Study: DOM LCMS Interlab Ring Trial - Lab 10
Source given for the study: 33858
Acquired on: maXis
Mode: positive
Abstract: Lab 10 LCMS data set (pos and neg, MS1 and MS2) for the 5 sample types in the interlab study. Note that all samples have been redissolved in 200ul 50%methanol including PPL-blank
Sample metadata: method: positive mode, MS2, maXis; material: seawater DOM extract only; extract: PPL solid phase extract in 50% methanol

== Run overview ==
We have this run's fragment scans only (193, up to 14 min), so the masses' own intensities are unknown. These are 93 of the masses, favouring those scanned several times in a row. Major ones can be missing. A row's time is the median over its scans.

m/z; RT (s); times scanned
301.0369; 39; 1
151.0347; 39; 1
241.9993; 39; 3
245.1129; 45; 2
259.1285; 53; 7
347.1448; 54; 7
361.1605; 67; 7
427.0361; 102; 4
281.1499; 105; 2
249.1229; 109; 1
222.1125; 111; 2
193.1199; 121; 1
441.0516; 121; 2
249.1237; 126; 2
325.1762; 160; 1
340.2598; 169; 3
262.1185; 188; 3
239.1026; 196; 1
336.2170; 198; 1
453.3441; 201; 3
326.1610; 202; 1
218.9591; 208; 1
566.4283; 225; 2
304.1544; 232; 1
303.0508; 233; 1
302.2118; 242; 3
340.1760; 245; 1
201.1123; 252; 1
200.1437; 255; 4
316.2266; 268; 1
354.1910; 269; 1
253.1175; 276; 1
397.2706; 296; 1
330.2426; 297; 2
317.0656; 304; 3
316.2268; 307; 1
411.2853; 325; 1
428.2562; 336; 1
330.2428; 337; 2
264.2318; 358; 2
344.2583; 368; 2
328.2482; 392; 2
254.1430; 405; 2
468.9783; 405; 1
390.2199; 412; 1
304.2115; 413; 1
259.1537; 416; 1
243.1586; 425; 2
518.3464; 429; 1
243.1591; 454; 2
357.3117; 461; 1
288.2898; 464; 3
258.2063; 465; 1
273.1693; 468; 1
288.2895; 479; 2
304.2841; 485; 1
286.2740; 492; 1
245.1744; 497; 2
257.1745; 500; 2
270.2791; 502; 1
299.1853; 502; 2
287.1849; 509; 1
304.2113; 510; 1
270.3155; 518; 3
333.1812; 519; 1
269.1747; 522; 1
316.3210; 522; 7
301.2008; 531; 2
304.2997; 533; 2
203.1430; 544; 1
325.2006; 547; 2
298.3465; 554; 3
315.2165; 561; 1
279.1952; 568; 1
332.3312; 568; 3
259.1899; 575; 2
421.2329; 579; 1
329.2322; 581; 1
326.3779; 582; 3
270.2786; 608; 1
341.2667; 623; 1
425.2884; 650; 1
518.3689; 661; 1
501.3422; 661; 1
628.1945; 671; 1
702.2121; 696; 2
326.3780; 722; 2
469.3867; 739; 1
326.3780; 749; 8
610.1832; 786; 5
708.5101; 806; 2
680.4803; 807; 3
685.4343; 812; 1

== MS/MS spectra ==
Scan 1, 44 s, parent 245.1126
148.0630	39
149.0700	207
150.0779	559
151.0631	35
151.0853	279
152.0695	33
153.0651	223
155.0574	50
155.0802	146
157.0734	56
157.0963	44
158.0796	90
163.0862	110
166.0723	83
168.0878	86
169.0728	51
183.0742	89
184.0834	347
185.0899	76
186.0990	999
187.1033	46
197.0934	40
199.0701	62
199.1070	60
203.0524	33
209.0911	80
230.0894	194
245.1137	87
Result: Likely Palythine, COC1=C(NCC(=O)O)CC(O)(CO)CC1=N (C10H16N2O5, [M+H]+). Confidence 0.79. Class: Carboxylic acids and derivatives.
Annotated peaks: 149.0700 = C8H9N2O+; 150.0779 = C8H10N2O+•; 151.0853 = C8H11N2O+; 153.0651 = C7H9N2O2+; 155.0802 = C7H11N2O2+; 157.0963 = C7H13N2O2+; 163.0862 = C9H11N2O+; 184.0834 = C8H12N2O3+•; 199.0701 = C8H11N2O4+; 199.1070 = C9H15N2O3+; 209.0911 = C10H13N2O3+; 230.0894 = C9H14N2O5+•; 245.1137 = precursor
Ranked candidates for C10H16N2O5 [M+H]+: Palythine, COC1=C(NCC(=O)O)CC(O)(CO)CC1=N: 79%; something else: 21%

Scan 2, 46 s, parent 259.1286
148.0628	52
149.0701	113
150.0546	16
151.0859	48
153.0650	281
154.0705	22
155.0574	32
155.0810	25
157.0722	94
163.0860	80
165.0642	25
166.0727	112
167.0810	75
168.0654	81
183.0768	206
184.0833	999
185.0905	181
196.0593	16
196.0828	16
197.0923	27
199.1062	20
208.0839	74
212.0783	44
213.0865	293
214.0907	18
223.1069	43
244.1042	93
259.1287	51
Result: Likely formula C11H18N2O5 ([M+H]+, ion C11H19N2O5+). Confidence 0.95.
Annotated peaks: 149.0701 = C8H9N2O+; 151.0859 = C8H11N2O+; 153.0650 = C7H9N2O2+; 163.0860 = C9H11N2O+; 166.0727 = C8H10N2O2+•; 167.0810 = C8H11N2O2+; 168.0654 = C8H10NO3+; 183.0768 = C8H11N2O3+; 184.0833 = C8H12N2O3+•; 185.0905 = C8H13N2O3+; 213.0865 = C9H13N2O4+; 223.1069 = C11H15N2O3+; 259.1287 = precursor

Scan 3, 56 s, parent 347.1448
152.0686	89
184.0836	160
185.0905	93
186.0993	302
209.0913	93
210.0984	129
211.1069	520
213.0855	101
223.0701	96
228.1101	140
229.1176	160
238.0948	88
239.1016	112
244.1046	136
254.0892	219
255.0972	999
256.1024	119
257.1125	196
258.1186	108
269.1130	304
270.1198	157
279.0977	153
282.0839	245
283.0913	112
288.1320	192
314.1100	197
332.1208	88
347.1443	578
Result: Likely formula C14H22N2O8 ([M+H]+, ion C14H23N2O8+). Confidence 0.98. Class: Carboxylic acids and derivatives.
Annotated peaks: 184.0836 = C8H12N2O3+•; 185.0905 = C8H13N2O3+; 209.0913 = C10H13N2O3+; 210.0984 = C10H14N2O3+•; 211.1069 = C10H15N2O3+; 213.0855 = C9H13N2O4+; 228.1101 = C10H16N2O4+•; 229.1176 = C10H17N2O4+; 239.1016 = C11H15N2O4+; 244.1046 = C10H16N2O5+•; 254.0892 = C11H14N2O5+•; 255.0972 = C11H15N2O5+; 257.1125 = C11H17N2O5+; 258.1186 = C8H20NO8+; 269.1130 = C12H17N2O5+; 270.1198 = C12H18N2O5+•; 279.0977 = C13H15N2O5+; 282.0839 = C12H14N2O6+•; 283.0913 = C12H15N2O6+; 288.1320 = C12H20N2O6+•; 314.1100 = C13H18N2O7+•; 347.1443 = precursor

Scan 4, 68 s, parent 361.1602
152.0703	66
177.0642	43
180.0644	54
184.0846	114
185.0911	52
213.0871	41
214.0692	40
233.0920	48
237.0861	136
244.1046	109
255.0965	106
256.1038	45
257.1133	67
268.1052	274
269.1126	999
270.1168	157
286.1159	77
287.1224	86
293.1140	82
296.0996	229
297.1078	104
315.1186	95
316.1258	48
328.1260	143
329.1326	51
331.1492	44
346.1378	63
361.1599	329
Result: Likely formula C15H24N2O8 ([M+H]+, ion C15H25N2O8+). Confidence 0.95. Class: Carboxylic acids and derivatives.
Annotated peaks: 152.0703 = C8H10NO2+; 180.0644 = C9H10NO3+; 184.0846 = C8H12N2O3+•; 185.0911 = C8H13N2O3+; 213.0871 = C9H13N2O4+; 233.0920 = C12H13N2O3+; 244.1046 = C10H16N2O5+•; 255.0965 = C11H15N2O5+; 257.1133 = C11H17N2O5+; 268.1052 = C12H16N2O5+•; 269.1126 = C12H17N2O5+; 287.1224 = C12H19N2O6+; 296.0996 = C13H16N2O6+•; 297.1078 = C13H17N2O6+; 315.1186 = C13H19N2O7+; 328.1260 = C14H20N2O7+•; 329.1326 = C14H21N2O7+; 331.1492 = C14H23N2O7+; 361.1599 = precursor

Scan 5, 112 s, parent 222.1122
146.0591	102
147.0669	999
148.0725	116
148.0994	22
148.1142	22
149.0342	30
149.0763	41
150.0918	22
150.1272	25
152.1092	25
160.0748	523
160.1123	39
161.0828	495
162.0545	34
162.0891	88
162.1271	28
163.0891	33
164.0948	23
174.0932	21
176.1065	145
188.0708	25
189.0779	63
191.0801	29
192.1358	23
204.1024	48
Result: Likely formula C12H15NO3 ([M+H]+, ion C12H16NO3+). Confidence 0.90.
Annotated peaks: 146.0591 = C9H8NO+; 147.0669 = C9H9NO+•; 160.0748 = C10H10NO+; 161.0828 = C10H11NO+•; 176.1065 = C11H14NO+

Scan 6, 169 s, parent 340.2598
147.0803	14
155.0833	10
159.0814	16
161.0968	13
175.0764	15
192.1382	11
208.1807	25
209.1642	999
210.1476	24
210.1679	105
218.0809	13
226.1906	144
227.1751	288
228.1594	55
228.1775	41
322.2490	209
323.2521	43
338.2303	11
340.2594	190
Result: [M+H]+ of C18H33N3O3; best candidate, uncertain: O=C1CCCCCNC(=O)CCCCCNC(=O)CCCCCN1. Confidence 0.63.
Annotated peaks: 209.1642 = C12H21N2O+; 226.1906 = C12H24N3O+; 227.1751 = C12H23N2O2+; 228.1594 = C12H22NO3+; 322.2490 = C18H32N3O2+; 340.2594 = precursor
Ranked candidates for C18H33N3O3 [M+H]+: O=C1CCCCCNC(=O)CCCCCNC(=O)CCCCCN1: 63%; something else: 37%

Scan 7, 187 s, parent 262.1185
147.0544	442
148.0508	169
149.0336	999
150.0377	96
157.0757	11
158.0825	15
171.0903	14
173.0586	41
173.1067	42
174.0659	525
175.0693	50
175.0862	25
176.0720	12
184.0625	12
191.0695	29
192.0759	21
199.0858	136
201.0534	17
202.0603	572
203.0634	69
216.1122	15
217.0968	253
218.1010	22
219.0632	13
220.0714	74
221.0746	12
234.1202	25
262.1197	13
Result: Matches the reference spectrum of Imazapyr. Formula C13H15N3O3, ion [M+H]+, structure CC(C)C1(C)N=C(c2ncccc2C(=O)O)NC1=O.
Annotated peaks: 147.0544 = C8H7N2O+; 148.0508 = C7H6N3O+; 149.0336 = C7H5N2O2+; 171.0903 = C11H11N2+; 173.0586 = C11H9O2+; 173.1067 = C11H13N2+; 174.0659 = C9H8N3O+; 175.0862 = C10H11N2O+; 191.0695 = C11H11O3+; 192.0759 = C9H10N3O2+; 199.0858 = C12H11N2O+; 201.0534 = C12H9O3+; 202.0603 = C10H8N3O2+; 216.1122 = C12H14N3O+; 217.0968 = C12H13N2O2+; 220.0714 = C10H10N3O3+; 262.1197 = precursor

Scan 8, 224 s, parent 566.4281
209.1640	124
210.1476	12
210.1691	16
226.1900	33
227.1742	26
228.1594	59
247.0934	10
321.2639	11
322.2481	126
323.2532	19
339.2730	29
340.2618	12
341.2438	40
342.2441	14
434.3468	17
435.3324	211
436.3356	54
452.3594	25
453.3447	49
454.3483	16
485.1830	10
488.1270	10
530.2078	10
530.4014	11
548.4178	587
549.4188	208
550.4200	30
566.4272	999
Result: Likely formula C30H55N5O5 ([M+H]+, ion C30H56N5O5+). Confidence 0.84.
Annotated peaks: 209.1640 = C12H21N2O+; 226.1900 = C12H24N3O+; 227.1742 = C12H23N2O2+; 228.1594 = C12H22NO3+; 322.2481 = C18H32N3O2+; 339.2730 = C18H35N4O2+; 341.2438 = C18H33N2O4+; 435.3324 = C24H43N4O3+; 548.4178 = C30H54N5O4+; 566.4272 = precursor
Ranked candidates for C30H55N5O5 [M+H]+: O=C1CCCCCNC(=O)CCCCCNC(=O)CCCCCNC(=O)CCCCCNC(=O)CCCCCN1: 45%; something else: 55%

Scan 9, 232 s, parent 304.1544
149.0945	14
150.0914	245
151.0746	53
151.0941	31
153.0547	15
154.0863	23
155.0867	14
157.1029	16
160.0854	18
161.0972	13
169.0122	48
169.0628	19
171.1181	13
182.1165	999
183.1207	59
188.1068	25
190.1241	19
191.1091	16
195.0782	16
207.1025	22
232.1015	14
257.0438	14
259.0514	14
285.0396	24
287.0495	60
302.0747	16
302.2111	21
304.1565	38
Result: Likely Cocaine, COC(=O)C1C(OC(=O)c2ccccc2)CC2CCC1N2C (C17H21NO4, [M+H]+). Confidence 0.76. Class: Benzene and substituted derivatives.
Annotated peaks: 150.0914 = C9H12NO+; 151.0746 = C9H11O2+; 182.1165 = C10H16NO2+; 304.1565 = precursor
Ranked candidates for C17H21NO4 [M+H]+: Cocaine, COC(=O)C1C(OC(=O)c2ccccc2)CC2CCC1N2C: 76%; COC(=O)C1(OC(=O)c2ccccc2)CC2CCC(C1)N2C: 4%; something else: 20%

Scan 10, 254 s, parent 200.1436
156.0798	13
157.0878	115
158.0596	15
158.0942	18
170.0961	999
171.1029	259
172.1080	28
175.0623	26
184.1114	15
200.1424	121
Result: Likely formula C14H17N ([M+H]+, ion C14H18N+). Confidence 0.98. Class: Quinolines and derivatives.
Annotated peaks: 157.0878 = C11H11N+•; 170.0961 = C12H12N+; 171.1029 = C12H13N+•; 200.1424 = precursor

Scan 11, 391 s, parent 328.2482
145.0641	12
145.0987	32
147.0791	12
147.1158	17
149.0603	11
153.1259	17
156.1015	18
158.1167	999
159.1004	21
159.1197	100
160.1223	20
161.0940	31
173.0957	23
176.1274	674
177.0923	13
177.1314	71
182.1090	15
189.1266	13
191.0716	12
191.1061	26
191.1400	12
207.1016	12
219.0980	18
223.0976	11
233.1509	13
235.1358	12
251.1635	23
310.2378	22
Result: [M+H]+ of C18H33NO4; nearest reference C1(=O)CC(O)C(CC(C)C)NC(=O)CCCCCCCC(C)O1, or a close isomer.
Annotated peaks: 158.1167 = C8H16NO2+; 176.1274 = C8H18NO3+; 310.2378 = C18H32NO3+

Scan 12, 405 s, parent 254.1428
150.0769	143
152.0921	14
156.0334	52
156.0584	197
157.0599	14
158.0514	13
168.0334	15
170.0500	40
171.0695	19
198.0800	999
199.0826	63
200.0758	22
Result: [M+H]+ of Irgarol (C11H19N5S); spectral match. CSc1nc(NC2CC2)nc(NC(C)(C)C)n1 Regioisomers cannot be ruled out by MS2.
Annotated peaks: 150.0769 = C6H8N5+; 156.0584 = C6H10N3S+; 171.0695 = C6H11N4S+; 198.0800 = C7H12N5S+

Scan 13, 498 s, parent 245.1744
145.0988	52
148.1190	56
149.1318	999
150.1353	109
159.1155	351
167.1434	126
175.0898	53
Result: Likely formula C13H24O4 ([M+H]+, ion C13H25O4+). Confidence 0.95.
Annotated peaks: 149.1318 = C11H17+; 159.1155 = C12H15+; 167.1434 = C11H19O+
Ranked candidates for C13H24O4 [M+H]+: 12-methoxy-12-oxododecanoic acid, COC(=O)CCCCCCCCCCC(=O)O: 6%; Brassylic acid, O=C(O)CCCCCCCCCCCC(=O)O: 4%; something else: 90%

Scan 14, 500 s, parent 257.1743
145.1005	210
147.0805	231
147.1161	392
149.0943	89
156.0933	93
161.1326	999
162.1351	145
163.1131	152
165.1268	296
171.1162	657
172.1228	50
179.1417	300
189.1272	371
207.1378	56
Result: Likely formula C14H24O4 ([M+H]+, ion C14H25O4+). Confidence 0.98.
Annotated peaks: 145.1005 = C11H13+; 147.1161 = C11H15+; 161.1326 = C12H17+; 165.1268 = C11H17O+; 171.1162 = C13H15+; 179.1417 = C12H19O+; 189.1272 = C13H17O+; 207.1378 = C13H19O2+

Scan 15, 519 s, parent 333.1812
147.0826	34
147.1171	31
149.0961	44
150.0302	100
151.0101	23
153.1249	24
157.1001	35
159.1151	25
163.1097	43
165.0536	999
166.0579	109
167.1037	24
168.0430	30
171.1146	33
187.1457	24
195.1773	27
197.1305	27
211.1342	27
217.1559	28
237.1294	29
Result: Best structure, with high confidence: Isoxaben, CCC(C)(CC)c1cc(NC(=O)c2c(OC)cccc2OC)on1 (C18H24N2O4, [M+H]+). Confidence 0.95. Class: Benzene and substituted derivatives.
Annotated peaks: 149.0961 = C10H13O+; 150.0302 = C8H6O3+•; 165.0536 = C9H9O3+
Ranked candidates for C18H24N2O4 [M+H]+: Isoxaben, CCC(C)(CC)c1cc(NC(=O)c2c(OC)cccc2OC)on1: 95%; something else: 5%

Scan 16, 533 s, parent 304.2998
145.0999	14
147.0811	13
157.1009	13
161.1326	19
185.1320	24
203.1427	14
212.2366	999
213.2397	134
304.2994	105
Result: [M]+ of C21H38N: Benzododecinium, CCCCCCCCCCCC[N+](C)(C)Cc1ccccc1, or an isomer much like it. Confidence 0.94.
Annotated peaks: 212.2366 = C14H30N+; 304.2994 = precursor

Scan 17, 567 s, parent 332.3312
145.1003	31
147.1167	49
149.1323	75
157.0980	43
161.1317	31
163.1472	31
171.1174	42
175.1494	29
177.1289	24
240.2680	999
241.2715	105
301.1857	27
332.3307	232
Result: Tentatively Benzyl-dimethyl-tetradecylammonium, CCCCCCCCCCCCCC[N+](C)(C)Cc1ccccc1 or a related isomer (C23H42N, [M]+). Confidence 0.56. Class: Benzene and substituted derivatives.
Annotated peaks: 147.1167 = C11H15+; 149.1323 = C11H17+; 240.2680 = C16H34N+; 332.3307 = precursor

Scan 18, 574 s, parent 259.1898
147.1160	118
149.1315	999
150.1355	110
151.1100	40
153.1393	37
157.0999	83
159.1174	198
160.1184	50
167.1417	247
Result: Likely formula C14H26O4 ([M+H]+, ion C14H27O4+). Confidence 0.98. Class: Fatty Acyls.
Annotated peaks: 147.1160 = C11H15+; 149.1315 = C11H17+; 157.0999 = C12H13+; 167.1417 = C11H19O+

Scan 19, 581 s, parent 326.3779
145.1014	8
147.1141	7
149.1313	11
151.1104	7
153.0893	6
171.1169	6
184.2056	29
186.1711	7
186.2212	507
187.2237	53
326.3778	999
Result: [M]+ of C22H48N: Didecyl-dimethylammonium, CCCCCCCCCC[N+](C)(C)CCCCCCCCCC, or an isomer much like it. Confidence 0.96. Class: Organonitrogen compounds.
Annotated peaks: 184.2056 = C12H26N+; 186.2212 = C12H28N+; 326.3778 = precursor

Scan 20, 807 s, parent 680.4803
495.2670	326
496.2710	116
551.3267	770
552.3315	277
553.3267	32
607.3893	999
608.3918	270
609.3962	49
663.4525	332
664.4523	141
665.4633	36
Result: Likely Tris(2,4-di-tert-butylphenyl)phosphate, CC(C)(C)c1ccc(OP(=O)(Oc2ccc(C(C)(C)C)cc2C(C)(C)C)Oc2ccc(C(C)(C)C)cc2C(C)(C)C)c(C(C)(C)C)c1 (C42H63O4P, [M+NH4]+). Confidence 0.80. Class: Organic phosphoric acids and derivatives.
Annotated peaks: 551.3267 = C34H48O4P+; 607.3893 = C38H56O4P+; 663.4525 = C42H64O4P+
Ranked candidates for C42H63O4P [M+NH4]+: Tris(2,4-di-tert-butylphenyl)phosphate, CC(C)(C)c1ccc(OP(=O)(Oc2ccc(C(C)(C)C)cc2C(C)(C)C)Oc2ccc(C(C)(C)C)cc2C(C)(C)C)c(C(C)(C)C)c1: 80%; something else: 20%

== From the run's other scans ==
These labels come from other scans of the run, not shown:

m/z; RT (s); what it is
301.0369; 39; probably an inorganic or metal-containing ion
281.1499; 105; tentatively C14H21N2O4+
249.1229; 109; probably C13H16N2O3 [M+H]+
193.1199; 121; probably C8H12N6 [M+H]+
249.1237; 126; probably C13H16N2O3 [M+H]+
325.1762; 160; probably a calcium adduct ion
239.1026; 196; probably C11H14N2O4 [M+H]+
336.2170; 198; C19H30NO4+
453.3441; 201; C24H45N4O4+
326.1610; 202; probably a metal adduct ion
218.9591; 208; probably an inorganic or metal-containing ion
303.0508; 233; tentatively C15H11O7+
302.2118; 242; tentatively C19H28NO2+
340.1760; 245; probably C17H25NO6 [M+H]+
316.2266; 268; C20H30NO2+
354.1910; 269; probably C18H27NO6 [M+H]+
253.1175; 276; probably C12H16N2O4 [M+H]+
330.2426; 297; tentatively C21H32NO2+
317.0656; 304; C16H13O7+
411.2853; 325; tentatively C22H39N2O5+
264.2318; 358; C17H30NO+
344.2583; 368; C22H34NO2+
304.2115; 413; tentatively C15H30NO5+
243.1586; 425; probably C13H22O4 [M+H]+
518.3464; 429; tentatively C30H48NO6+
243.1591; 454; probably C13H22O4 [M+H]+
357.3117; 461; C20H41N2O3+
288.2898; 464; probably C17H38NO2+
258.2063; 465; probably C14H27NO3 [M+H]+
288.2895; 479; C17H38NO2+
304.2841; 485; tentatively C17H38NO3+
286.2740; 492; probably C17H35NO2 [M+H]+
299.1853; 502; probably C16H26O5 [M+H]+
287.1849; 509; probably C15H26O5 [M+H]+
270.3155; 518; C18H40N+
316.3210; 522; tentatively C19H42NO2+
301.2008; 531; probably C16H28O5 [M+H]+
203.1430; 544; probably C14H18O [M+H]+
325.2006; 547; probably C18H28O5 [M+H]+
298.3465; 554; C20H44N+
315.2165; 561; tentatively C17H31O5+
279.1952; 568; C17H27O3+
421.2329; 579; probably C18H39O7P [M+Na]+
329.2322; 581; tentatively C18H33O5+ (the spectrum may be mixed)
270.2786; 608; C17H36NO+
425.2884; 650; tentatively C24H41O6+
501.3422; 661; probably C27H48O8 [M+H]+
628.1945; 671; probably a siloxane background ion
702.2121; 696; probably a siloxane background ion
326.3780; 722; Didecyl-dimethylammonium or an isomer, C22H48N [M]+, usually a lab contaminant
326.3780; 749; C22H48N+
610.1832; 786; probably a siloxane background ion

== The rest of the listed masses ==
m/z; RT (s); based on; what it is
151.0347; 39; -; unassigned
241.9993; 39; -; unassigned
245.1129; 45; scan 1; likely Palythine, C10H16N2O5 [M+H]+
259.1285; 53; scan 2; probably C11H18N2O5 [M+H]+
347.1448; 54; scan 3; probably C14H22N2O8 [M+H]+
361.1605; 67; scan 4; probably C15H24N2O8 [M+H]+
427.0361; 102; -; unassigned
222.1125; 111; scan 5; probably C12H15NO3 [M+H]+
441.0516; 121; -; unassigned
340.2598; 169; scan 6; tentatively O=C1CCCCCNC(=O)CCCCCNC(=O)CCCCCN1, C18H33N3O3 [M+H]+, usually a lab contaminant
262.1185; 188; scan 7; putatively Imazapyr, C13H15N3O3 [M+H]+
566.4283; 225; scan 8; probably C30H55N5O5 [M+H]+
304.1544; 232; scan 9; likely Cocaine, C17H21NO4 [M+H]+
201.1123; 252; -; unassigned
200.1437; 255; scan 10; probably C14H17N [M+H]+
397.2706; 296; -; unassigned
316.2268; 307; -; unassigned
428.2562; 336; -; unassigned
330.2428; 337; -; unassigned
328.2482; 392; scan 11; tentatively CC(C)CC1NC(=O)CCCCCCCC(C)OC(=O)CC1O or an isomer, C18H33NO4 [M+H]+
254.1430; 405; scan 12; putatively Irgarol, C11H19N5S [M+H]+
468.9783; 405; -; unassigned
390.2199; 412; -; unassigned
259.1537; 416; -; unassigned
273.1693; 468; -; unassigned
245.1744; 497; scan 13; probably C13H24O4 [M+H]+
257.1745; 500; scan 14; probably C14H24O4 [M+H]+
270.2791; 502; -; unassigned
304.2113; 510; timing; probably [M+NH4]+ of the molecule that gives 287.1849 (C15H26O5)
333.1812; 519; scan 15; Isoxaben, C18H24N2O4 [M+H]+
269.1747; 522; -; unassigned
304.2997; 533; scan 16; Benzododecinium or an isomer, C21H38N [M]+, usually a lab contaminant
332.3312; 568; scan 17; tentatively Benzyl-dimethyl-tetradecylammonium or an isomer, C23H42N [M]+, usually a lab contaminant
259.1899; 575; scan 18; probably C14H26O4 [M+H]+
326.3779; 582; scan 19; Didecyl-dimethylammonium or an isomer, C22H48N [M]+, usually a lab contaminant
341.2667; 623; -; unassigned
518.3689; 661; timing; probably [M+NH4]+ of the molecule that gives 501.3422 (C27H48O8)
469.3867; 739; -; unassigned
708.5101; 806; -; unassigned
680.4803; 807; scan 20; likely Tris(2,4-di-tert-butylphenyl)phosphate, C42H63O4P [M+NH4]+, usually a lab contaminant
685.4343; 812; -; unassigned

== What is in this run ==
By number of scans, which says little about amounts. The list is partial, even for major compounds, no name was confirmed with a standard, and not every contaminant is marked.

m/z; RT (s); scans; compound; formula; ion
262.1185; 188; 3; putatively Imazapyr; C13H15N3O3; [M+H]+
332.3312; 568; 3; tentatively Benzyl-dimethyl-tetradecylammonium or an isomer, usually a lab contaminant; C23H42N; [M]+
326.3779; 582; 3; Didecyl-dimethylammonium or an isomer, usually a lab contaminant; C22H48N; [M]+
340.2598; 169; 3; tentatively O=C1CCCCCNC(=O)CCCCCNC(=O)CCCCCN1, usually a lab contaminant; C18H33N3O3; [M+H]+
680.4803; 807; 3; likely Tris(2,4-di-tert-butylphenyl)phosphate, usually a lab contaminant; C42H63O4P; [M+NH4]+
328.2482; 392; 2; tentatively CC(C)CC1NC(=O)CCCCCCCC(C)OC(=O)CC1O or an isomer; C18H33NO4; [M+H]+
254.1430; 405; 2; putatively Irgarol; C11H19N5S; [M+H]+
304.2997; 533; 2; Benzododecinium or an isomer, usually a lab contaminant; C21H38N; [M]+
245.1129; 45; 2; likely Palythine; C10H16N2O5; [M+H]+
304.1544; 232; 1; likely Cocaine; C17H21NO4; [M+H]+
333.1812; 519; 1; Isoxaben; C18H24N2O4; [M+H]+